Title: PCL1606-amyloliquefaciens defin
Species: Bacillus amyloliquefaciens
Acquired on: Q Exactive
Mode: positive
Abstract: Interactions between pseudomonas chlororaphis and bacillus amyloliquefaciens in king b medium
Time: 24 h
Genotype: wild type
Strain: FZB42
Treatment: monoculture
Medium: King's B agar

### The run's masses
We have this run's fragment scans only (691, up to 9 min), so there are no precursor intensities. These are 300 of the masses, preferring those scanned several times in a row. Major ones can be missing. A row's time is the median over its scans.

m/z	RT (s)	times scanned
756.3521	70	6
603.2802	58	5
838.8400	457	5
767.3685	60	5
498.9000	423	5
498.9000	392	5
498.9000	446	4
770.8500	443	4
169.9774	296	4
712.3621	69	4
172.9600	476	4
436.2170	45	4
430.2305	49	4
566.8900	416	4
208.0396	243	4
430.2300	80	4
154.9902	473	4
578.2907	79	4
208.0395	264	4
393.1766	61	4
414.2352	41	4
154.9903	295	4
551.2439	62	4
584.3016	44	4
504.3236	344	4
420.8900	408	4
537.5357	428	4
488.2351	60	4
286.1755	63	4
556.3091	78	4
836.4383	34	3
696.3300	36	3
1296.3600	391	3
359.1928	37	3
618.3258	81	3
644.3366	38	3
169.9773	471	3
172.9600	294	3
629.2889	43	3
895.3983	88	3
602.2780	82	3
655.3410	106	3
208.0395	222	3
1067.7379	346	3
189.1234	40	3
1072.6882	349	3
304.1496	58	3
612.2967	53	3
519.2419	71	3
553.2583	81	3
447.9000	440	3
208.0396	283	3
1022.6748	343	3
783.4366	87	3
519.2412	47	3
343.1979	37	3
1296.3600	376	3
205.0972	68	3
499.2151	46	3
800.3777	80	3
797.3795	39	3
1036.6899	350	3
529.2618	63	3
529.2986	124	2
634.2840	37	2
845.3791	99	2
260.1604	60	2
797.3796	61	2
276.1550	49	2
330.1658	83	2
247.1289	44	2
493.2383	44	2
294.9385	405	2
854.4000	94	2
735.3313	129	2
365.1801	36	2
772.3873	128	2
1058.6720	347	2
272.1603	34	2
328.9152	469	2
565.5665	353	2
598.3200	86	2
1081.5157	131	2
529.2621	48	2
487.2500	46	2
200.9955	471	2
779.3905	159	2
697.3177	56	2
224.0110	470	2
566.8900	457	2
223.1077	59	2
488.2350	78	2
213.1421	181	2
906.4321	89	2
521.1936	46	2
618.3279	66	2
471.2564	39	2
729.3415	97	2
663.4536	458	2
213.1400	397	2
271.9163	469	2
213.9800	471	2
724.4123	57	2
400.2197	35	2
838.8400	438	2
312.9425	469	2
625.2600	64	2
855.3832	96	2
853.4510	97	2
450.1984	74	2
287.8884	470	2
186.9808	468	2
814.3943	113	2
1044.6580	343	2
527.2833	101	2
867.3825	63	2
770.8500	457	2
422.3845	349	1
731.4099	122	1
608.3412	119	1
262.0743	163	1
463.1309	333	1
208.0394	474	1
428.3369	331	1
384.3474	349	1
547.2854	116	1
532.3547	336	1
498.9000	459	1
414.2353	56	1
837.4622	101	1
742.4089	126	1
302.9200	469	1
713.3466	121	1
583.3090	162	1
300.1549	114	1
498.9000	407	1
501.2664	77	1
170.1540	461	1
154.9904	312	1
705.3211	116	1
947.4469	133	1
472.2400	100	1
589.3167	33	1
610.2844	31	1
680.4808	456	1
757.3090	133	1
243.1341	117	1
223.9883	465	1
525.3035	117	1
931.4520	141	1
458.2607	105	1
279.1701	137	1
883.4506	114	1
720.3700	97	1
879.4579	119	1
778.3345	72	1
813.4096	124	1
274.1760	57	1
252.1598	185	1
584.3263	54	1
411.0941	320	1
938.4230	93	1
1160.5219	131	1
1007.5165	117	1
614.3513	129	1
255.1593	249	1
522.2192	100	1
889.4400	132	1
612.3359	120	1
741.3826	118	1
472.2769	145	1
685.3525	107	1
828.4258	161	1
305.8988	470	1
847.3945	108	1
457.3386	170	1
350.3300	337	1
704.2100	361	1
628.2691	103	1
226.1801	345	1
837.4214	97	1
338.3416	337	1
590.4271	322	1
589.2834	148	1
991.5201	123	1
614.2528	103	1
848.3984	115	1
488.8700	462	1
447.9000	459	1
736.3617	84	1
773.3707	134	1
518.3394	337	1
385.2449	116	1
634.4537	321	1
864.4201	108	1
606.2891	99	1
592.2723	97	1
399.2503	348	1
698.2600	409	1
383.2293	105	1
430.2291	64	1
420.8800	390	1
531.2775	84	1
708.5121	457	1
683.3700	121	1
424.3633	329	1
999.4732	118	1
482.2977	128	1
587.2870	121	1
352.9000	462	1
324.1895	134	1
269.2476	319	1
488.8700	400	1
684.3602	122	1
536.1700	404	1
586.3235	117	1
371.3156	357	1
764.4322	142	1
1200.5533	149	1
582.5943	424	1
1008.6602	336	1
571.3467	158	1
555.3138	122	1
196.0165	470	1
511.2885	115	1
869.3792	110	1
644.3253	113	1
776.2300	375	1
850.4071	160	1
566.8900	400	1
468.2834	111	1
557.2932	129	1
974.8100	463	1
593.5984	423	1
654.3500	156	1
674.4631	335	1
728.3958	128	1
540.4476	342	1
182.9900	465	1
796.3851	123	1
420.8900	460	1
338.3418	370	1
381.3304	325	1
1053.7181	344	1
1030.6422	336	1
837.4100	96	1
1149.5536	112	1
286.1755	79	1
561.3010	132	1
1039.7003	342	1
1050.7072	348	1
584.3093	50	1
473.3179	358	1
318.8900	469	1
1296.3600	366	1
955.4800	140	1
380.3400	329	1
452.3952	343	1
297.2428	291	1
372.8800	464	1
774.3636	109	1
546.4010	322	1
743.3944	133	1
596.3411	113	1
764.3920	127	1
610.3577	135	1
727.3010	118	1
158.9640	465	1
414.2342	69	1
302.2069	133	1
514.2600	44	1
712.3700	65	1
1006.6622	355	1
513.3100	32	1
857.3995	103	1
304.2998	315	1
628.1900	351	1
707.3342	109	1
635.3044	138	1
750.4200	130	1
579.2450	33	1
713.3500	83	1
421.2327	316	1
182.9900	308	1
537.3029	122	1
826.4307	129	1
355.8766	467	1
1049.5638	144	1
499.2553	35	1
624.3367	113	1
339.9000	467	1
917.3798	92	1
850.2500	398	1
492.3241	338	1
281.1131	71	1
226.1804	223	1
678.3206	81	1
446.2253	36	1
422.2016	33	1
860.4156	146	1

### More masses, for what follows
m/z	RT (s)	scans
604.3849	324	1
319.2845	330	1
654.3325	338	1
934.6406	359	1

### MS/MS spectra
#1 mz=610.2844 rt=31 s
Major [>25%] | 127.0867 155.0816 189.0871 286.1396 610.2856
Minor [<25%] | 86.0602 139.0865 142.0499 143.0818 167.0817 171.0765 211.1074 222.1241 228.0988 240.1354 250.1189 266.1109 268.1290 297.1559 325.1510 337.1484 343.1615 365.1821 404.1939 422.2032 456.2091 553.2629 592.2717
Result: Tentatively NCC(=O)N1CCCC1C(=O)N1CC(O)CC1C(=O)NCC(=O)N1CCCC1C(=O)N1CC(O)CC1C(=O)NCC(=O)O or a related isomer (C26H39N7O10, [M+H]+). Confidence 0.62.
Peaks: m/z 86.0602 C4H8NO+ | m/z 127.0867 C6H11N2O+ | m/z 155.0816 C7H11N2O2+ | m/z 171.0765 C7H11N2O3+ | m/z 189.0871 C7H13N2O4+ | m/z 211.1074 C10H15N2O3+ | m/z 222.1241 C11H16N3O2+ | m/z 250.1189 C12H16N3O3+ | m/z 268.1290 C12H18N3O4+ | m/z 286.1396 C12H20N3O5+ | m/z 456.2091 C19H30N5O8+ | m/z 553.2629 C24H37N6O9+ (C2H3NO lost) | m/z 592.2717 C26H38N7O9+ (H2O lost) | m/z 610.2856 C26H40N7O10+ (precursor)

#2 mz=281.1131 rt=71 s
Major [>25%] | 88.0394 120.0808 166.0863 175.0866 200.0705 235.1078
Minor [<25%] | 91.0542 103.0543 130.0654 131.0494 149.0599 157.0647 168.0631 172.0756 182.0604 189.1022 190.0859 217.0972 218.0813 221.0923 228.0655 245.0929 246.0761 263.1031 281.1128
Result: Level 2: Asp-Phe | C13H16N2O5 | [M+H]+ | NC(CC(=O)O)C(=O)NC(Cc1ccccc1)C(=O)O Isomers are not excluded. Compound class: Organic acids and derivatives / Carboxylic acids and derivatives.
Peaks: m/z 88.0394 C3H6NO2+ | m/z 91.0542 C7H7+ benzyl/tropylium | m/z 103.0543 C8H7+ | m/z 120.0808 C8H10N+ phenylalanine immonium | m/z 130.0654 C9H8N+ | m/z 131.0494 C9H7O+ | m/z 149.0599 C9H9O2+ (piece *C(Cc1ccccc1)C(=O)O) | m/z 157.0647 C11H9O+ | m/z 166.0863 C9H12NO2+ (piece *NC(Cc1ccccc1)C(=O)O) | m/z 172.0756 C11H10NO+ | m/z 175.0866 C10H11N2O+ | m/z 182.0604 C12H8NO+ | m/z 189.1022 C11H13N2O+ (C2H4O4 lost) | m/z 190.0859 C11H12NO2+ (C2H5NO3 lost) | m/z 200.0705 C12H10NO2+ | m/z 217.0972 C12H13N2O2+ (CH2O2 + H2O lost) | m/z 218.0813 C12H12NO3+ (CH5NO2 lost) | m/z 221.0923 C11H13N2O3+ (piece *C(N)C(=O)NC(Cc1ccccc1)C(=O)O) | m/z 228.0655 C13H10NO3+ (2 H2O + NH3 lost) | m/z 235.1078 C12H15N2O3+ (CH2O2 lost) | m/z 245.0929 C13H13N2O3+ (2 H2O lost) | m/z 246.0761 C13H12NO4+ (H2O + NH3 lost) | m/z 263.1031 C13H15N2O4+ (H2O lost) | m/z 281.1128 C13H17N2O5+ (precursor)

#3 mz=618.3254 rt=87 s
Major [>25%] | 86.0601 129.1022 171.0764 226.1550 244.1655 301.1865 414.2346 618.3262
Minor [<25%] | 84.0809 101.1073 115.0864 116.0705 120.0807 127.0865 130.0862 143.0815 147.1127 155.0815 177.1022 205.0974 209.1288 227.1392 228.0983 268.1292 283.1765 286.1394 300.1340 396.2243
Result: [M+H]+ of C29H43N7O8; probably NCCCCC(NC(=O)C1CCCN1C(=O)CNC(=O)C1CC(O)CN1C(=O)C(Cc1ccccc1)NC(=O)CN)C(=O)O or a near isomer. Confidence 0.75. Likely class: Carboxylic acids and derivatives.
Peaks: m/z 84.0809 C5H10N+ | m/z 86.0601 C4H8NO+ | m/z 101.1073 C5H13N2+ | m/z 120.0807 C8H10N+ | m/z 127.0865 C6H11N2O+ | m/z 129.1022 C6H13N2O+ | m/z 130.0862 C6H12NO2+ | m/z 143.0815 C6H11N2O2+ | m/z 147.1127 C6H15N2O2+ | m/z 155.0815 C7H11N2O2+ | m/z 171.0764 C7H11N2O3+ | m/z 177.1022 C10H13N2O+ | m/z 205.0974 C11H13N2O2+ | m/z 226.1550 C11H20N3O2+ | m/z 244.1655 C11H22N3O3+ | m/z 286.1394 C12H20N3O5+ | m/z 301.1865 C13H25N4O4+ | m/z 396.2243 C18H30N5O5+ | m/z 414.2346 C18H32N5O6+ | m/z 618.3262 C29H44N7O8+ (precursor)

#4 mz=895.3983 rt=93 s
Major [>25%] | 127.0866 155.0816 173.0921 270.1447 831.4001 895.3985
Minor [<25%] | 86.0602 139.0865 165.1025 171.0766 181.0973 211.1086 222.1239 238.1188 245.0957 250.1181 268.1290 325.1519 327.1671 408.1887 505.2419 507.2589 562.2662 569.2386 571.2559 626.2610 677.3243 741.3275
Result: Tentatively CSCCC(NC(=O)C1CCCN1C(=O)CNC(=O)C1CC(O)CN1C(=O)C1CCCN1C(=O)CNC(=O)C1CC(O)CN1C(=O)C1CCCN1C(=O)CN)C(=O)NCC(=O)O or a related isomer (C38H58N10O13S, [M+H]+). Confidence 0.52.
Peaks: m/z 86.0602 C4H8NO+ | m/z 127.0866 C6H11N2O+ | m/z 139.0865 C7H11N2O+ | m/z 155.0816 C7H11N2O2+ | m/z 165.1025 C9H13N2O+ | m/z 171.0766 C7H11N2O3+ | m/z 173.0921 C7H13N2O3+ | m/z 250.1181 C12H16N3O3+ | m/z 895.3985 C38H59N10O13S+ (precursor)

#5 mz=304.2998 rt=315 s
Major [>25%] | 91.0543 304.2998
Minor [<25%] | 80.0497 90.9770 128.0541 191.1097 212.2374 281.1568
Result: Benzododecinium, CCCCCCCCCCCC[N+](C)(C)Cc1ccccc1 or a close isomer (C21H38N, [M]+). Confidence 0.97. Likely class: Benzene and substituted derivatives.
Peaks: m/z 80.0497 C5H6N+ | m/z 91.0543 C7H7+ | m/z 212.2374 C14H30N+ (C7H8 lost) | m/z 304.2998 C21H38N+ (precursor)

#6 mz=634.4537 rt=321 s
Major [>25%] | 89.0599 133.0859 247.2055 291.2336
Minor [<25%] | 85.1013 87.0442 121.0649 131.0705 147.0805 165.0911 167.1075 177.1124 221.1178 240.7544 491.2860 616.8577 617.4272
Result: Tentative: Nonoxynol-9 (C33H60O10, [M+NH4]+), CCCCCCCCCc1ccc(OCCOCCOCCOCCOCCOCCOCCOCCOCCO)cc1, or a close isomer. Class: Benzenoids / Phenol ethers.
Peaks: m/z 85.1013 C6H13+ | m/z 87.0442 C4H7O2+ | m/z 89.0599 C4H9O2+ | m/z 121.0649 C8H9O+ | m/z 131.0705 C6H11O3+ | m/z 133.0859 C6H13O3+ | m/z 147.0805 C10H11O+ | m/z 165.0911 C10H13O2+ | m/z 177.1124 C8H17O4+ | m/z 247.2055 C17H27O+ | m/z 491.2860 C24H43O10+ | m/z 617.4272 C33H61O10+ (NH3 lost)

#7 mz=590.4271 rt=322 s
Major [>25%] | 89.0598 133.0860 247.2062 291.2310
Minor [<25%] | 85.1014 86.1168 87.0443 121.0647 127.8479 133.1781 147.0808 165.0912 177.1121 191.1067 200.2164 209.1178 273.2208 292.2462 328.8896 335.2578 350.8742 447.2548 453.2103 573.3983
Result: Tentatively CCCCCCCCCc1ccc(OCCOCCOCCOCCOCCOCCOCCOCCO)cc1 or a related isomer (C31H56O9, [M+NH4]+). Confidence 0.52. Likely class: Phenol ethers.
Peaks: m/z 85.1014 C6H13+ | m/z 87.0443 C4H7O2+ | m/z 121.0647 C8H9O+ | m/z 147.0808 C10H11O+ | m/z 165.0912 C10H13O2+ | m/z 191.1067 C12H15O2+ | m/z 209.1178 C12H17O3+ | m/z 247.2062 C17H27O+ | m/z 273.2208 C19H29O+ | m/z 291.2310 C19H31O2+ | m/z 573.3983 C31H57O9+ (NH3 lost)
Chance of each structure for C31H56O9 [M+NH4]+: CCCCCCCCCc1ccc(OCCOCCOCCOCCOCCOCCOCCOCCO)cc1: 0.30 | CCCCCCC(C)(C)c1ccc(OCCOCCOCCOCCOCCOCCOCCOCCO)cc1: 0.20 | not listed: 0.50

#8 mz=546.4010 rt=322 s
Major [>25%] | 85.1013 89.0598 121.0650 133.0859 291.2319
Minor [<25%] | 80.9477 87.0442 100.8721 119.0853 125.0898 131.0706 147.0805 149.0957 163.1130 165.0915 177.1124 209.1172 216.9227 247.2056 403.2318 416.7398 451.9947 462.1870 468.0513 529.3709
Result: Tentatively CCCCCCCCCc1ccc(OCCOCCOCCOCCOCCOCCOCCO)cc1 or a related isomer (C29H52O8, [M+NH4]+). Confidence 0.52. Likely class: Benzene and substituted derivatives.
Peaks: m/z 85.1013 C6H13+ | m/z 87.0442 C4H7O2+ | m/z 121.0650 C8H9O+ | m/z 131.0706 C6H11O3+ | m/z 147.0805 C10H11O+ | m/z 165.0915 C10H13O2+ | m/z 209.1172 C12H17O3+ | m/z 247.2056 C17H27O+ | m/z 291.2319 C19H31O2+ | m/z 403.2318 C20H35O8+
Chance of each structure for C29H52O8 [M+NH4]+: CCCCCCCCCc1ccc(OCCOCCOCCOCCOCCOCCOCCO)cc1: 0.22 | CCCCCCC(C)(C)c1ccc(OCCOCCOCCOCCOCCOCCOCCO)cc1: 0.18 | not listed: 0.60

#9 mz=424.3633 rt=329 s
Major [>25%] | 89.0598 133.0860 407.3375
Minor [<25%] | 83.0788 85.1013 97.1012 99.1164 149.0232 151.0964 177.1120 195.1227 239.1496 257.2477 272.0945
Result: [M+NH4]+ of C22H46O6; probably Laureth-5, CCCCCCCCCCCCOCCOCCOCCOCCOCCO or a near isomer. Confidence 0.82. Likely class: Organooxygen compounds.
Peaks: m/z 85.1013 C6H13+ | m/z 239.1496 C10H23O6+ | m/z 407.3375 C22H47O6+ (NH3 lost)

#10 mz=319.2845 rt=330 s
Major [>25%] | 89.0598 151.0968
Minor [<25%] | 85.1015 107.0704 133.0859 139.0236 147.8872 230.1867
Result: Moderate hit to Triethylene Glycol Monododecyl Ether, CCCCCCCCCCCCOCCOCCOCCO; C18H38O4 as [M+H]+. The formula is firmer than the structure. Chain isomers are possible.
Peaks: m/z 85.1015 C6H13+ | m/z 107.0704 C4H11O3+ | m/z 151.0968 C6H15O4+

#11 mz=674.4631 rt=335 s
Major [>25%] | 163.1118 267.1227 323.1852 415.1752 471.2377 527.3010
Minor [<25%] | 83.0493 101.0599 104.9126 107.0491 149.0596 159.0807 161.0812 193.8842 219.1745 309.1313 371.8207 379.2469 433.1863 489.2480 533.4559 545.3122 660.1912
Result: Likely CC(C)(C)c1cc(CCC(=O)OCC(CO)(CO)COC(=O)CCc2cc(C(C)(C)C)c(O)c(C(C)(C)C)c2)cc(C(C)(C)C)c1O (C39H60O8, [M+NH4]+). Confidence 0.77. Likely class: Benzene and substituted derivatives.
Peaks: m/z 83.0493 C5H7O+ | m/z 107.0491 C7H7O+ hydroxybenzyl | m/z 149.0596 C9H9O2+ | m/z 163.1118 C11H15O+ | m/z 219.1745 C15H23O+ (piece *Cc1cc(C(C)(C)C)c(O)c(C(C)(C)C)c1) | m/z 267.1227 C14H19O5+ | m/z 323.1852 C18H27O5+ | m/z 379.2469 C22H35O5+ | m/z 433.1863 C23H29O8+ | m/z 489.2480 C27H37O8+ | m/z 545.3122 C31H45O8+
Chance of each structure for C39H60O8 [M+NH4]+: CC(C)(C)c1cc(CCC(=O)OCC(CO)(CO)COC(=O)CCc2cc(C(C)(C)C)c(O)c(C(C)(C)C)c2)cc(C(C)(C)C)c1O: 0.77 | not listed: 0.23

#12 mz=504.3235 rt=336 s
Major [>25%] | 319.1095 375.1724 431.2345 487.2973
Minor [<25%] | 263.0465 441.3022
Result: Tentatively CC(C)(C)c1cc2c(c(C(C)(C)C)c1)OP(=O)(O)Oc1c(cc(C(C)(C)C)cc1C(C)(C)C)C2 (C29H43O4P, [M+NH4]+). Confidence 0.63.
Peaks: m/z 263.0465 C13H12O4P+ | m/z 319.1095 C17H20O4P+ | m/z 375.1724 C21H28O4P+ | m/z 431.2345 C25H36O4P+ (C4H11N lost) | m/z 487.2973 C29H44O4P+ (NH3 lost)
Chance of each structure for C29H43O4P [M+NH4]+: CC(C)(C)c1cc2c(c(C(C)(C)C)c1)OP(=O)(O)Oc1c(cc(C(C)(C)C)cc1C(C)(C)C)C2: 0.63 | not listed: 0.37

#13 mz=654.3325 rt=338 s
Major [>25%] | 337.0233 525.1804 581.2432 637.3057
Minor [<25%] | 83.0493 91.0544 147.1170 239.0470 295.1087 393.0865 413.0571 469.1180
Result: Tentatively CC(C)(C)c1ccc(OP2(=O)OCC3(CO2)COP(=O)(Oc2ccc(C(C)(C)C)cc2C(C)(C)C)OC3)c(C(C)(C)C)c1 (C33H50O8P2, [M+NH4]+). Confidence 0.66. Likely class: Organic phosphoric acids and derivatives.
Peaks: m/z 83.0493 C5H7O+ | m/z 147.1170 C11H15+ | m/z 239.0470 C11H12O4P+ | m/z 337.0233 C11H15O8P2+ | m/z 393.0865 C15H23O8P2+ | m/z 469.1180 C21H27O8P2+ | m/z 525.1804 C25H35O8P2+ | m/z 581.2432 C29H43O8P2+ (C4H11N lost) | m/z 637.3057 C33H51O8P2+ (NH3 lost)
Chance of each structure for C33H50O8P2 [M+NH4]+: CC(C)(C)c1ccc(OP2(=O)OCC3(CO2)COP(=O)(Oc2ccc(C(C)(C)C)cc2C(C)(C)C)OC3)c(C(C)(C)C)c1: 0.66 | not listed: 0.34

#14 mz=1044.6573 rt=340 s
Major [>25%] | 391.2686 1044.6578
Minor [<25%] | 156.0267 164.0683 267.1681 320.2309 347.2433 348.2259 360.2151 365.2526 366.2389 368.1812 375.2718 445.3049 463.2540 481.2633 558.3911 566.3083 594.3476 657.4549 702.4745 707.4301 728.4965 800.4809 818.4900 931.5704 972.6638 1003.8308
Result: [M+Na]+ of Surfactin B (C52H91N7O13); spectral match. CC(C)CCCCCCCCC1CC(=O)NC(CCC(=O)O)C(=O)NC(CC(C)C)C(=O)NC(CC(C)C)C(=O)NC(C(C)C)C(=O)NC(CC(=O)O)C(=O)NC(CC(C)C)C(=O)NC(CC(C)C)C(=O)O1 The spectrum does not place double bonds or branches. (Organic acids and derivatives > Peptidomimetics).
Peaks: m/z 267.1681 C12H24N2NaO3+ | m/z 931.5704 C46H80N6NaO12+ | m/z 1044.6578 C52H91N7NaO13+ (precursor)

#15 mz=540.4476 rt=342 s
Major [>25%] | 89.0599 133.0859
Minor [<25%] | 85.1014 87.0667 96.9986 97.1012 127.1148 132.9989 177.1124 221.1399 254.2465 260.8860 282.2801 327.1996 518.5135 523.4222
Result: Tentatively CCCCCCCCCCCCCCOCCOCCOCCOCCOCCOCCOCCO or a related isomer (C28H58O8, [M+NH4]+). Confidence 0.58. Likely class: Organooxygen compounds.
Peaks: m/z 85.1014 C6H13+ | m/z 97.1012 C7H13+ | m/z 282.2801 C18H36NO+ | m/z 523.4222 C28H59O8+ (NH3 lost)

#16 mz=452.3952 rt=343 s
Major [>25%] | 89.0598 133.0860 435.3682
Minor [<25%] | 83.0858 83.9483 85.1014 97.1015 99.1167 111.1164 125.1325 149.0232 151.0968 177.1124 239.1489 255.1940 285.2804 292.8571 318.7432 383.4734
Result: Tentatively CCCCCCCCCCCCCCOCCOCCOCCOCCOCCO or a related isomer (C24H50O6, [M+NH4]+). Confidence 0.54. Likely class: Organooxygen compounds.
Peaks: m/z 85.1014 C6H13+ | m/z 239.1489 C10H23O6+ | m/z 435.3682 C24H51O6+ (NH3 lost)

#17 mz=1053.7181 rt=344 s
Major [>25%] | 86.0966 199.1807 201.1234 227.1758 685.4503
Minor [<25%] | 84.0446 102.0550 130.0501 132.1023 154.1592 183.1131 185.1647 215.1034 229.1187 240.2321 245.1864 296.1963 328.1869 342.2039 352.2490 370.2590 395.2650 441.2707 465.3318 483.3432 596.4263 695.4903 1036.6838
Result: Tentatively CCCCCCCCCCCCC1CC(=O)NC(CCC(=O)O)C(=O)NC(CC(C)C)C(=O)NC(CC(C)C)C(=O)NC(C(C)C)C(=O)NC(CC(=O)O)C(=O)NC(CC(C)C)C(=O)NC(CC(C)C)C(=O)O1 or a related isomer (C53H93N7O13, [M+NH4]+). Confidence 0.52. Likely class: Peptidomimetics.
Peaks: m/z 84.0446 C4H6NO+ | m/z 86.0966 C5H12N+ | m/z 102.0550 C4H8NO2+ | m/z 130.0501 C5H8NO3+ | m/z 132.1023 C6H14NO2+ | m/z 154.1592 C10H20N+ | m/z 183.1131 C9H15N2O2+ | m/z 185.1647 C10H21N2O+ | m/z 199.1807 C11H23N2O+ | m/z 201.1234 C9H17N2O3+ | m/z 227.1758 C12H23N2O2+ | m/z 240.2321 C15H30NO+ | m/z 245.1864 C12H25N2O3+ | m/z 296.1963 C15H26N3O3+
Chance of each structure for C53H93N7O13 [M+NH4]+: CCCCCCCCCCCCC1CC(=O)NC(CCC(=O)O)C(=O)NC(CC(C)C)C(=O)NC(CC(C)C)C(=O)NC(C(C)C)C(=O)NC(CC(=O)O)C(=O)NC(CC(C)C)C(=O)NC(CC(C)C)C(=O)O1: 0.06 | Surfactin C, CC(C)CCCCCCCCCC1CC(O)=NC(CCC(=O)O)C(O)=NC(CC(C)C)C(O)=NC(CC(C)C)C(O)=NC(C(C)C)C(O)=NC(CC(=O)O)C(O)=NC(CC(C)C)C(O)=NC(CC(C)C)C(=O)O1: 0.06 | not listed: 0.88

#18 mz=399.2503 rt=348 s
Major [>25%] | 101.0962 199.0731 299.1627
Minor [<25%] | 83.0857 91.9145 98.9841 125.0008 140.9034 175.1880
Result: Level 3: C18H39O7P | [M+H]+ | Tri(butoxyethyl)phosphate or isomer | CCCCOCCOP(=O)(OCCOCCCC)OCCOCCCC. Compound class: Organic acids and derivatives > Organic phosphoric acids and derivatives.
Peaks: m/z 83.0857 C6H11+ | m/z 98.9841 H4O4P+ | m/z 101.0962 C6H13O+ | m/z 125.0008 C2H6O4P+ | m/z 199.0731 C6H16O5P+ | m/z 299.1627 C12H28O6P+

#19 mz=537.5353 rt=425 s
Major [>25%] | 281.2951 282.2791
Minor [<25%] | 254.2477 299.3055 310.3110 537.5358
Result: [M+H]+ of C34H68N2O2; probably N-[2-(hexadecanoylamino)ethyl]hexadecanamide, CCCCCCCCCCCCCCCC(=O)NCCNC(=O)CCCCCCCCCCCCCCC or a near isomer. Confidence 0.73. Likely class: Fatty Acyls.
Peaks: m/z 281.2951 C18H37N2+ | m/z 282.2791 C18H36NO+ | m/z 299.3055 C18H39N2O+ | m/z 537.5358 C34H69N2O2+ (precursor)

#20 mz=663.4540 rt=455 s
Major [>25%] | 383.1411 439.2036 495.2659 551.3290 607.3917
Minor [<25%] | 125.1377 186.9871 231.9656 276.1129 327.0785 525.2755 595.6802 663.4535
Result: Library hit: Tris(2,4-di-tert-butylphenyl)phosphate; C42H63O4P; [M+H]+; CC(C)(C)c1ccc(OP(=O)(Oc2ccc(C(C)(C)C)cc2C(C)(C)C)Oc2ccc(C(C)(C)C)cc2C(C)(C)C)c(C(C)(C)C)c1. Compound class: Organic acids and derivatives > Organic phosphoric acids and derivatives.
Peaks: m/z 383.1411 C22H24O4P+ | m/z 439.2036 C26H32O4P+ | m/z 495.2659 C30H40O4P+ | m/z 551.3290 C34H48O4P+ | m/z 607.3917 C38H56O4P+ (C4H8 lost) | m/z 663.4535 C42H64O4P+ (precursor)

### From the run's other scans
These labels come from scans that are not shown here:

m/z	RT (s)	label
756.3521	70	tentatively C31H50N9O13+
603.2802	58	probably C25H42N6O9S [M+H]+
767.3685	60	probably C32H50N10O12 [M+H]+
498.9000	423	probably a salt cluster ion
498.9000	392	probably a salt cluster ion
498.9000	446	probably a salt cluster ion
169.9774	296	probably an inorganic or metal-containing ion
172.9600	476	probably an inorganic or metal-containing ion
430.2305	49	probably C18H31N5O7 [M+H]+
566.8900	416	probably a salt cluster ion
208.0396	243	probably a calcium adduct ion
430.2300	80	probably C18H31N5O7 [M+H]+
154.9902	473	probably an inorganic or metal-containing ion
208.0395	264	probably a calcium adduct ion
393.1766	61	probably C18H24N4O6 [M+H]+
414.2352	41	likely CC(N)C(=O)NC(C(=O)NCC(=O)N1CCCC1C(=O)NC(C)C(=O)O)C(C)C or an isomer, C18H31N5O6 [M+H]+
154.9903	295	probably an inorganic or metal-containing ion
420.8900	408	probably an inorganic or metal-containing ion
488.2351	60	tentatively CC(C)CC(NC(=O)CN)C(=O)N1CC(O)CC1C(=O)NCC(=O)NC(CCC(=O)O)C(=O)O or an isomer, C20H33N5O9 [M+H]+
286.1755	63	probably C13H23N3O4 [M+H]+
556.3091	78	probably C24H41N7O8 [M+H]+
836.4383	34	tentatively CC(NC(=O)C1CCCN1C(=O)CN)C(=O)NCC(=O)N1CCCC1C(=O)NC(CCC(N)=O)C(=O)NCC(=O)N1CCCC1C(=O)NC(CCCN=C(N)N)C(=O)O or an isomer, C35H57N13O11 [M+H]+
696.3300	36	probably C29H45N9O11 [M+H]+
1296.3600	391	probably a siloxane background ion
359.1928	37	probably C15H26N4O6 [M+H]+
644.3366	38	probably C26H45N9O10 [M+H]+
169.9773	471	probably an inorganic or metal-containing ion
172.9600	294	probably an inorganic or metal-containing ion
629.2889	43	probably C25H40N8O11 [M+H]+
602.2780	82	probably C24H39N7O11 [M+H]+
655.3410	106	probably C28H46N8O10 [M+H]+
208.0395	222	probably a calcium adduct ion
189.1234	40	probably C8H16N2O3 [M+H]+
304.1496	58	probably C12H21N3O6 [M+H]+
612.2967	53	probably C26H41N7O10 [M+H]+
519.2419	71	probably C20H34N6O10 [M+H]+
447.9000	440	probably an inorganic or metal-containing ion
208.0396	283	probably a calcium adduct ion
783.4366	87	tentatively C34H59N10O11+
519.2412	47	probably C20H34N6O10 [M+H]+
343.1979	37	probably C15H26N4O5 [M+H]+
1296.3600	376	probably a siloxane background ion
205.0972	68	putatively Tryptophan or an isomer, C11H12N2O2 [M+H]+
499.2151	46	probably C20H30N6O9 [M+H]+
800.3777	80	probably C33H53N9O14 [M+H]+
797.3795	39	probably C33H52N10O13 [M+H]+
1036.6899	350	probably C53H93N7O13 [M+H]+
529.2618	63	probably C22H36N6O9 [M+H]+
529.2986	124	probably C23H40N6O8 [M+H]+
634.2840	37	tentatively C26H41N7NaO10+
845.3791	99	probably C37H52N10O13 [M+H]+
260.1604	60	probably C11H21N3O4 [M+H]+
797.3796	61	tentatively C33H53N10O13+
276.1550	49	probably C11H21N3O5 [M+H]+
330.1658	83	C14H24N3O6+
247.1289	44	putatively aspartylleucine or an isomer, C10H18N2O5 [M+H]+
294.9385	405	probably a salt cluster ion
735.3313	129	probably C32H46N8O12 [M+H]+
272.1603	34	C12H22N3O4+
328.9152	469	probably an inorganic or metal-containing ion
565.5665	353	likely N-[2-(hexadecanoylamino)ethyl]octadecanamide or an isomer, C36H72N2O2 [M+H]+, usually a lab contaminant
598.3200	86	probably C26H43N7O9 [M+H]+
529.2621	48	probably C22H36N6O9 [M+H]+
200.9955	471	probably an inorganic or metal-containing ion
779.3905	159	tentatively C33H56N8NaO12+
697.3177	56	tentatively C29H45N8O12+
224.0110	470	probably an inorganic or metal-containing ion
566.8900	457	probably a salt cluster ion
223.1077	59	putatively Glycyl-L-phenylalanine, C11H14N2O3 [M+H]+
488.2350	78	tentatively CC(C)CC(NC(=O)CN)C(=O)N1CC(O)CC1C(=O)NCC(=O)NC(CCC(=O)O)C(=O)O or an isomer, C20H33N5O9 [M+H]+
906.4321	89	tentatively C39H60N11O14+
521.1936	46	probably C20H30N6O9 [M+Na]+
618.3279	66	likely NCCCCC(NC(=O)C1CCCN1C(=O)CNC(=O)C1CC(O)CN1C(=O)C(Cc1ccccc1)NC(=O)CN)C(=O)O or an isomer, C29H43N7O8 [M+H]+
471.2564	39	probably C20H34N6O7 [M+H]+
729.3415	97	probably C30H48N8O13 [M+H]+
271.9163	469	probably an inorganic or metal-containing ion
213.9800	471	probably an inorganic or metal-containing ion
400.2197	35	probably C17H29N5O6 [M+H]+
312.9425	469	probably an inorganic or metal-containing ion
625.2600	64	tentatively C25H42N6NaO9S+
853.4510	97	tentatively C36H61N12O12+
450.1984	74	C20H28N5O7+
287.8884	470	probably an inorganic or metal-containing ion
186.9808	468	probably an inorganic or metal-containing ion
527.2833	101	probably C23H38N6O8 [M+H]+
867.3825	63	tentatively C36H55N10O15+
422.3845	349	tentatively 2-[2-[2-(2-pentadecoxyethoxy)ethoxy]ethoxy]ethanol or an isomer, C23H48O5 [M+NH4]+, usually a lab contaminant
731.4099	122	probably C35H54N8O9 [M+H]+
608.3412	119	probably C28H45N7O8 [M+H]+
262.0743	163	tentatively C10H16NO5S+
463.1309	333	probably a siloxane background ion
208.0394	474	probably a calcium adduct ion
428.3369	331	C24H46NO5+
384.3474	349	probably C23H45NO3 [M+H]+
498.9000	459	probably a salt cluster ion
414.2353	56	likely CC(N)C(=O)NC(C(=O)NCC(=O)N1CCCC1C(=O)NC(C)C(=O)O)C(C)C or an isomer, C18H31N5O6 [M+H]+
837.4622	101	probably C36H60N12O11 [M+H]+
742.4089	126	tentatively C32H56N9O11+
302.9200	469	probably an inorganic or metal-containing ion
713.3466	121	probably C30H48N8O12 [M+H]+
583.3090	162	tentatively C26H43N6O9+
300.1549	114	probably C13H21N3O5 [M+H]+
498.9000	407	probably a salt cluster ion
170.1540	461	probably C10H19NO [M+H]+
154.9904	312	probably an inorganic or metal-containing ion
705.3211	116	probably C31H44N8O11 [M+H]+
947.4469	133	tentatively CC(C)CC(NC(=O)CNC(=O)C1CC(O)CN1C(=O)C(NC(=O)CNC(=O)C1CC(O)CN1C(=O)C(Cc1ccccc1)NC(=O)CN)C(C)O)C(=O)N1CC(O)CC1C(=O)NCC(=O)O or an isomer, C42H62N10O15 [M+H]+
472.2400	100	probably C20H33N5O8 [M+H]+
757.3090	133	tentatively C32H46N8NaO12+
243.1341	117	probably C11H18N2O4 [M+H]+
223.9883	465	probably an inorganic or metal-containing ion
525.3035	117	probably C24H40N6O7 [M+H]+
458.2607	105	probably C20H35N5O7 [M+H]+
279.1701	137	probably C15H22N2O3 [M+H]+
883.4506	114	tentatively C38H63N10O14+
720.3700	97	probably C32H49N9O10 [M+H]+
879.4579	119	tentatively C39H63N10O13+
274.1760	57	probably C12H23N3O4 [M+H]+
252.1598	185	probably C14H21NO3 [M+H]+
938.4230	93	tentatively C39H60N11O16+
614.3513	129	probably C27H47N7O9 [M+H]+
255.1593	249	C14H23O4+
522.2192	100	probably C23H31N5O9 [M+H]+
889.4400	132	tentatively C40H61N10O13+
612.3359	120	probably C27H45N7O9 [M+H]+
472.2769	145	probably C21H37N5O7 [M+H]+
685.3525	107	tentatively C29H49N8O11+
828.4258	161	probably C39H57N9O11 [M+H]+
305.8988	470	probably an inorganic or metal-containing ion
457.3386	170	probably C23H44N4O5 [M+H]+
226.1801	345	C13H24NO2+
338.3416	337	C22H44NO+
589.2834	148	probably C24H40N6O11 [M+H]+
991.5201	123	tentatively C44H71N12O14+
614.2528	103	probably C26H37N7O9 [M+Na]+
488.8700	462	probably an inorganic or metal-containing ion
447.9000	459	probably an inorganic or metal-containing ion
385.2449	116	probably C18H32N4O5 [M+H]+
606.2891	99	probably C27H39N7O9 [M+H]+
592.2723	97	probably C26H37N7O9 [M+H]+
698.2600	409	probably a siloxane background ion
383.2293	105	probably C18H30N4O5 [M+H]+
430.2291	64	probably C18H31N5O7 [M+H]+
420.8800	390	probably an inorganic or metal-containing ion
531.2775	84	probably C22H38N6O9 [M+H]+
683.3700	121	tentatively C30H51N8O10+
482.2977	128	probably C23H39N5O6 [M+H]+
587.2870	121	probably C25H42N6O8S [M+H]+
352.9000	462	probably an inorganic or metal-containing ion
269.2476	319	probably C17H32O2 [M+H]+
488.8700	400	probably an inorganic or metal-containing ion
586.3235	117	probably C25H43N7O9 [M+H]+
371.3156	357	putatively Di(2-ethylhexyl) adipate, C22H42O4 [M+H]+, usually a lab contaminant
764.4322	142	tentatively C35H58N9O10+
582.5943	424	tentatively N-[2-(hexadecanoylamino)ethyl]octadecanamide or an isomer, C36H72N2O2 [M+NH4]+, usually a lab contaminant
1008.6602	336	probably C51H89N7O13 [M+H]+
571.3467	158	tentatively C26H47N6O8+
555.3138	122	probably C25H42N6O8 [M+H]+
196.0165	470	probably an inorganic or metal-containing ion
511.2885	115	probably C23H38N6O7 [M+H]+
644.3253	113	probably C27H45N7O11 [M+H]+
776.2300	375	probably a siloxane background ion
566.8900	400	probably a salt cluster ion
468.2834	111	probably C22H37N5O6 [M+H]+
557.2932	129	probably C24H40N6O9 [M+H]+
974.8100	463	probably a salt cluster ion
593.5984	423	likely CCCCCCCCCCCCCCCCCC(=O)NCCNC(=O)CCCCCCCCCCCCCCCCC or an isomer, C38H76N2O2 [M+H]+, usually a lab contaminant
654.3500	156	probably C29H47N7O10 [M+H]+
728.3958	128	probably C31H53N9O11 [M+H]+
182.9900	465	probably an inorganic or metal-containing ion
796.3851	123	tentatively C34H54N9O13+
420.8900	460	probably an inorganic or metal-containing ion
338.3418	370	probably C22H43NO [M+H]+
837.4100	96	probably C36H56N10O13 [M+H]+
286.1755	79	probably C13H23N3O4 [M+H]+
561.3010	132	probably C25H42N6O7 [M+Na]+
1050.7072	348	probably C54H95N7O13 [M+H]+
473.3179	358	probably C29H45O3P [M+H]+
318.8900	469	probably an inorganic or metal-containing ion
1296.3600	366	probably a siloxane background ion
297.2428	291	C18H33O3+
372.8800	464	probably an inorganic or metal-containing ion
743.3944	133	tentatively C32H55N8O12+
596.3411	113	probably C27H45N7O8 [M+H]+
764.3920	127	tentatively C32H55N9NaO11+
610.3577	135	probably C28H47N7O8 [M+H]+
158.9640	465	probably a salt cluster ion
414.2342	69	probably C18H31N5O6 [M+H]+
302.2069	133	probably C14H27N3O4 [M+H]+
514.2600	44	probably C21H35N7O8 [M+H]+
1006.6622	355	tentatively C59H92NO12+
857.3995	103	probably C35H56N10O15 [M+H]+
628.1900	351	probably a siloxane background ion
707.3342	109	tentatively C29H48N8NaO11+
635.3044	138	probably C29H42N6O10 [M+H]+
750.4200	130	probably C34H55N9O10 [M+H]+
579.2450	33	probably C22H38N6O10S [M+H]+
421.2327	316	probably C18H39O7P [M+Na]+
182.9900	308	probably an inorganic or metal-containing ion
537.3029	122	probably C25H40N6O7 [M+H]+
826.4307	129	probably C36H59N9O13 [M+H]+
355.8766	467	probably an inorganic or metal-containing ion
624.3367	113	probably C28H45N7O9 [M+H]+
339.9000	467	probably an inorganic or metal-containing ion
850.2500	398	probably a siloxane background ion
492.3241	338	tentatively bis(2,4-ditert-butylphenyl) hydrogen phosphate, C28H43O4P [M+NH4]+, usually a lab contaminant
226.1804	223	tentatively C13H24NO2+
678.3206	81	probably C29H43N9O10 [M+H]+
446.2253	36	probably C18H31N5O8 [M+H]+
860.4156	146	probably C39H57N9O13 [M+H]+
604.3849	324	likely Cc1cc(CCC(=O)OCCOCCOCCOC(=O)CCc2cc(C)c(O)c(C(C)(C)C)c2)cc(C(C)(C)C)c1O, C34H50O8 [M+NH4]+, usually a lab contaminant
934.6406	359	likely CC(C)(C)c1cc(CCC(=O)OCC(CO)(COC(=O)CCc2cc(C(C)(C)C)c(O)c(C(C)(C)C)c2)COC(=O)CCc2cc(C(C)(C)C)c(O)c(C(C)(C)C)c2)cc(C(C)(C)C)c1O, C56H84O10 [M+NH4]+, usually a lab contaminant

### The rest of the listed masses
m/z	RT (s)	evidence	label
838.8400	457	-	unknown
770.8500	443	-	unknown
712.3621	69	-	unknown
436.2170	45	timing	probably [M+Na]+ of the molecule that gives 414.2352 (C18H31N5O6)
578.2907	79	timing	probably [M+Na]+ of the molecule that gives 556.3091 (C24H41N7O8)
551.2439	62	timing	probably [M+Na]+ of the molecule that gives 529.2618 (C22H36N6O9)
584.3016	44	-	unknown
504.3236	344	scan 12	tentatively CC(C)(C)c1cc2c(c(C(C)(C)C)c1)OP(=O)(O)Oc1c(cc(C(C)(C)C)cc1C(C)(C)C)C2, C29H43O4P [M+NH4]+, usually a lab contaminant
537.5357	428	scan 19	likely N-[2-(hexadecanoylamino)ethyl]hexadecanamide or an isomer, C34H68N2O2 [M+H]+, usually a lab contaminant
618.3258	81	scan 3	likely NCCCCC(NC(=O)C1CCCN1C(=O)CNC(=O)C1CC(O)CN1C(=O)C(Cc1ccccc1)NC(=O)CN)C(=O)O or an isomer, C29H43N7O8 [M+H]+
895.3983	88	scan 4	tentatively CSCCC(NC(=O)C1CCCN1C(=O)CNC(=O)C1CC(O)CN1C(=O)C1CCCN1C(=O)CNC(=O)C1CC(O)CN1C(=O)C1CCCN1C(=O)CN)C(=O)NCC(=O)O or an isomer, C38H58N10O13S [M+H]+
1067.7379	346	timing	probably [M+NH4]+ of the molecule that gives 1050.7072 (C54H95N7O13)
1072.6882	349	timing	probably [M+Na]+ of the molecule that gives 1050.7072 (C54H95N7O13)
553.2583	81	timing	probably [M+Na]+ of the molecule that gives 531.2775 (C22H38N6O9)
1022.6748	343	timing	probably [M+H]+ of the molecule that gives 1044.6580 (putatively Surfactin B or an isomer)
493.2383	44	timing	probably [M+Na]+ of the molecule that gives 471.2564 (C20H34N6O7)
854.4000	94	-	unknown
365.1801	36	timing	probably [M+Na]+ of the molecule that gives 343.1979 (C15H26N4O5)
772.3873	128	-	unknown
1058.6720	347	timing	probably [M+Na]+ of the molecule that gives 1053.7181 (C53H93N7O13)
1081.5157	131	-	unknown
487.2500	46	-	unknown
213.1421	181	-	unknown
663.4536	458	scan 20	putatively Tris(2,4-di-tert-butylphenyl)phosphate, C42H63O4P [M+H]+, usually a lab contaminant
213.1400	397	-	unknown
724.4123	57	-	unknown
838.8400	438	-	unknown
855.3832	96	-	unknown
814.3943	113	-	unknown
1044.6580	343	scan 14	putatively Surfactin B or an isomer, C52H91N7O13 [M+Na]+
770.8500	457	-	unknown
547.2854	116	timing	probably [M+Na]+ of the molecule that gives 525.3035 (C24H40N6O7)
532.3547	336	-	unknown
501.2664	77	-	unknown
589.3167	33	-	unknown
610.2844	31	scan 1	tentatively NCC(=O)N1CCCC1C(=O)N1CC(O)CC1C(=O)NCC(=O)N1CCCC1C(=O)N1CC(O)CC1C(=O)NCC(=O)O or an isomer, C26H39N7O10 [M+H]+
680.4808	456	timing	probably [M+NH4]+ of the molecule that gives 663.4536 (putatively Tris(2,4-di-tert-butylphenyl)phosphate), usually a lab contaminant
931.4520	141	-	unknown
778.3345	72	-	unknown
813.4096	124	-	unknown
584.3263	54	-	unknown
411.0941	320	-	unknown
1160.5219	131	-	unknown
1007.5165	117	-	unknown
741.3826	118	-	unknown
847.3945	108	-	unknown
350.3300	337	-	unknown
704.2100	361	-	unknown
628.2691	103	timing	probably [M+Na]+ of the molecule that gives 606.2891 (C27H39N7O9)
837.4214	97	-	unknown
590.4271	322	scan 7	tentatively CCCCCCCCCc1ccc(OCCOCCOCCOCCOCCOCCOCCOCCO)cc1 or an isomer, C31H56O9 [M+NH4]+, usually a lab contaminant
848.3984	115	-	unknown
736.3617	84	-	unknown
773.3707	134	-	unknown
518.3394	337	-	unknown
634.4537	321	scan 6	tentatively Nonoxynol-9 or an isomer, C33H60O10 [M+NH4]+, usually a lab contaminant
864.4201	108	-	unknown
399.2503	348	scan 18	tentatively Tri(butoxyethyl)phosphate or an isomer, C18H39O7P [M+H]+, usually a lab contaminant
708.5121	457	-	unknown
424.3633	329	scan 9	likely Laureth-5 or an isomer, C22H46O6 [M+NH4]+, usually a lab contaminant
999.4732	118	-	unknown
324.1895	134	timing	probably [M+Na]+ of the molecule that gives 302.2069 (C14H27N3O4)
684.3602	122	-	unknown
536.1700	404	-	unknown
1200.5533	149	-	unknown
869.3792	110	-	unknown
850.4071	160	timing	probably [M+Na]+ of the molecule that gives 828.4258 (C39H57N9O11)
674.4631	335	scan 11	likely CC(C)(C)c1cc(CCC(=O)OCC(CO)(CO)COC(=O)CCc2cc(C(C)(C)C)c(O)c(C(C)(C)C)c2)cc(C(C)(C)C)c1O, C39H60O8 [M+NH4]+, usually a lab contaminant
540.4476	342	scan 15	tentatively CCCCCCCCCCCCCCOCCOCCOCCOCCOCCOCCOCCO or an isomer, C28H58O8 [M+NH4]+, usually a lab contaminant
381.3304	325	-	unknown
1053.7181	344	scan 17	tentatively CCCCCCCCCCCCC1CC(=O)NC(CCC(=O)O)C(=O)NC(CC(C)C)C(=O)NC(CC(C)C)C(=O)NC(C(C)C)C(=O)NC(CC(=O)O)C(=O)NC(CC(C)C)C(=O)NC(CC(C)C)C(=O)O1 or an isomer, C53H93N7O13 [M+NH4]+
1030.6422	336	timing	probably [M+Na]+ of the molecule that gives 1008.6602 (C51H89N7O13)
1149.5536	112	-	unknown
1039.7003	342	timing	probably [M+NH4]+ of the molecule that gives 1044.6580 (putatively Surfactin B or an isomer)
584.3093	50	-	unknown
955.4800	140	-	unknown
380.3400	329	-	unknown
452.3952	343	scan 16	tentatively CCCCCCCCCCCCCCOCCOCCOCCOCCOCCO or an isomer, C24H50O6 [M+NH4]+, usually a lab contaminant
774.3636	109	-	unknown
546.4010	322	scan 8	tentatively CCCCCCCCCc1ccc(OCCOCCOCCOCCOCCOCCOCCO)cc1 or an isomer, C29H52O8 [M+NH4]+, usually a lab contaminant
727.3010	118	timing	probably [M+Na]+ of the molecule that gives 705.3211 (C31H44N8O11)
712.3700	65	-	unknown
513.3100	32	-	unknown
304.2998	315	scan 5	Benzododecinium or an isomer, C21H38N [M]+, usually a lab contaminant
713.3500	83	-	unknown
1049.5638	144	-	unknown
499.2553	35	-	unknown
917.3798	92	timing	probably [M+Na]+ of the molecule that gives 895.3983 (C38H58N10O13S)
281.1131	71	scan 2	putatively Asp-Phe, C13H16N2O5 [M+H]+
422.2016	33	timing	probably [M+Na]+ of the molecule that gives 400.2197 (C17H29N5O6)
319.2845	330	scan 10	tentatively Triethylene Glycol Monododecyl Ether or an isomer, C18H38O4 [M+H]+, usually a lab contaminant
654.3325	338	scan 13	tentatively CC(C)(C)c1ccc(OP2(=O)OCC3(CO2)COP(=O)(Oc2ccc(C(C)(C)C)cc2C(C)(C)C)OC3)c(C(C)(C)C)c1, C33H50O8P2 [M+NH4]+, usually a lab contaminant

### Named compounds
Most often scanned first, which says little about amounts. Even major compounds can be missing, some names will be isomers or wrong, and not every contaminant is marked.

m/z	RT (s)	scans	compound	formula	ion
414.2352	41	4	likely CC(N)C(=O)NC(C(=O)NCC(=O)N1CCCC1C(=O)NC(C)C(=O)O)C(C)C or an isomer	C18H31N5O6	[M+H]+
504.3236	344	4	tentatively CC(C)(C)c1cc2c(c(C(C)(C)C)c1)OP(=O)(O)Oc1c(cc(C(C)(C)C)cc1C(C)(C)C)C2, usually a lab contaminant	C29H43O4P	[M+NH4]+
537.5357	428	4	likely N-[2-(hexadecanoylamino)ethyl]hexadecanamide or an isomer, usually a lab contaminant	C34H68N2O2	[M+H]+
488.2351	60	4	tentatively CC(C)CC(NC(=O)CN)C(=O)N1CC(O)CC1C(=O)NCC(=O)NC(CCC(=O)O)C(=O)O or an isomer	C20H33N5O9	[M+H]+
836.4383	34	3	tentatively CC(NC(=O)C1CCCN1C(=O)CN)C(=O)NCC(=O)N1CCCC1C(=O)NC(CCC(N)=O)C(=O)NCC(=O)N1CCCC1C(=O)NC(CCCN=C(N)N)C(=O)O or an isomer	C35H57N13O11	[M+H]+
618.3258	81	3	likely NCCCCC(NC(=O)C1CCCN1C(=O)CNC(=O)C1CC(O)CN1C(=O)C(Cc1ccccc1)NC(=O)CN)C(=O)O or an isomer	C29H43N7O8	[M+H]+
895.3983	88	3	tentatively CSCCC(NC(=O)C1CCCN1C(=O)CNC(=O)C1CC(O)CN1C(=O)C1CCCN1C(=O)CNC(=O)C1CC(O)CN1C(=O)C1CCCN1C(=O)CN)C(=O)NCC(=O)O or an isomer	C38H58N10O13S	[M+H]+
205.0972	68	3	putatively Tryptophan or an isomer	C11H12N2O2	[M+H]+
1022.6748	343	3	putatively Surfactin B or an isomer	C52H91N7O13	probably [M+H]+
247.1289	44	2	putatively aspartylleucine or an isomer	C10H18N2O5	[M+H]+
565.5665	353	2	likely N-[2-(hexadecanoylamino)ethyl]octadecanamide or an isomer, usually a lab contaminant	C36H72N2O2	[M+H]+
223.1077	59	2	putatively Glycyl-L-phenylalanine	C11H14N2O3	[M+H]+
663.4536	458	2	putatively Tris(2,4-di-tert-butylphenyl)phosphate, usually a lab contaminant	C42H63O4P	[M+H]+
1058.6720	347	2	tentatively CCCCCCCCCCCCC1CC(=O)NC(CCC(=O)O)C(=O)NC(CC(C)C)C(=O)NC(CC(C)C)C(=O)NC(C(C)C)C(=O)NC(CC(=O)O)C(=O)NC(CC(C)C)C(=O)NC(CC(C)C)C(=O)O1 or an isomer	C53H93N7O13	probably [M+Na]+
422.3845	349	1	tentatively 2-[2-[2-(2-pentadecoxyethoxy)ethoxy]ethoxy]ethanol or an isomer, usually a lab contaminant	C23H48O5	[M+NH4]+
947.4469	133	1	tentatively CC(C)CC(NC(=O)CNC(=O)C1CC(O)CN1C(=O)C(NC(=O)CNC(=O)C1CC(O)CN1C(=O)C(Cc1ccccc1)NC(=O)CN)C(C)O)C(=O)N1CC(O)CC1C(=O)NCC(=O)O or an isomer	C42H62N10O15	[M+H]+
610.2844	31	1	tentatively NCC(=O)N1CCCC1C(=O)N1CC(O)CC1C(=O)NCC(=O)N1CCCC1C(=O)N1CC(O)CC1C(=O)NCC(=O)O or an isomer	C26H39N7O10	[M+H]+
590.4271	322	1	tentatively CCCCCCCCCc1ccc(OCCOCCOCCOCCOCCOCCOCCOCCO)cc1 or an isomer, usually a lab contaminant	C31H56O9	[M+NH4]+
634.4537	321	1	tentatively Nonoxynol-9 or an isomer, usually a lab contaminant	C33H60O10	[M+NH4]+
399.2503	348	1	tentatively Tri(butoxyethyl)phosphate or an isomer, usually a lab contaminant	C18H39O7P	[M+H]+
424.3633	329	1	likely Laureth-5 or an isomer, usually a lab contaminant	C22H46O6	[M+NH4]+
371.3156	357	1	putatively Di(2-ethylhexyl) adipate, usually a lab contaminant	C22H42O4	[M+H]+
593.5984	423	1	likely CCCCCCCCCCCCCCCCCC(=O)NCCNC(=O)CCCCCCCCCCCCCCCCC or an isomer, usually a lab contaminant	C38H76N2O2	[M+H]+
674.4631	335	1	likely CC(C)(C)c1cc(CCC(=O)OCC(CO)(CO)COC(=O)CCc2cc(C(C)(C)C)c(O)c(C(C)(C)C)c2)cc(C(C)(C)C)c1O, usually a lab contaminant	C39H60O8	[M+NH4]+
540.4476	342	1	tentatively CCCCCCCCCCCCCCOCCOCCOCCOCCOCCOCCOCCO or an isomer, usually a lab contaminant	C28H58O8	[M+NH4]+
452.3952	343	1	tentatively CCCCCCCCCCCCCCOCCOCCOCCOCCOCCO or an isomer, usually a lab contaminant	C24H50O6	[M+NH4]+
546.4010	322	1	tentatively CCCCCCCCCc1ccc(OCCOCCOCCOCCOCCOCCOCCO)cc1 or an isomer, usually a lab contaminant	C29H52O8	[M+NH4]+
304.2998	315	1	Benzododecinium or an isomer, usually a lab contaminant	C21H38N	[M]+
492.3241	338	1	tentatively bis(2,4-ditert-butylphenyl) hydrogen phosphate, usually a lab contaminant	C28H43O4P	[M+NH4]+
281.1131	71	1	putatively Asp-Phe	C13H16N2O5	[M+H]+
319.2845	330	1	tentatively Triethylene Glycol Monododecyl Ether or an isomer, usually a lab contaminant	C18H38O4	[M+H]+
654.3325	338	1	tentatively CC(C)(C)c1ccc(OP2(=O)OCC3(CO2)COP(=O)(Oc2ccc(C(C)(C)C)cc2C(C)(C)C)OC3)c(C(C)(C)C)c1, usually a lab contaminant	C33H50O8P2	[M+NH4]+
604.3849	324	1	likely Cc1cc(CCC(=O)OCCOCCOCCOC(=O)CCc2cc(C)c(O)c(C(C)(C)C)c2)cc(C(C)(C)C)c1O, usually a lab contaminant	C34H50O8	[M+NH4]+
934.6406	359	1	likely CC(C)(C)c1cc(CCC(=O)OCC(CO)(COC(=O)CCc2cc(C(C)(C)C)c(O)c(C(C)(C)C)c2)COC(=O)CCc2cc(C(C)(C)C)c(O)c(C(C)(C)C)c2)cc(C(C)(C)C)c1O, usually a lab contaminant	C56H84O10	[M+NH4]+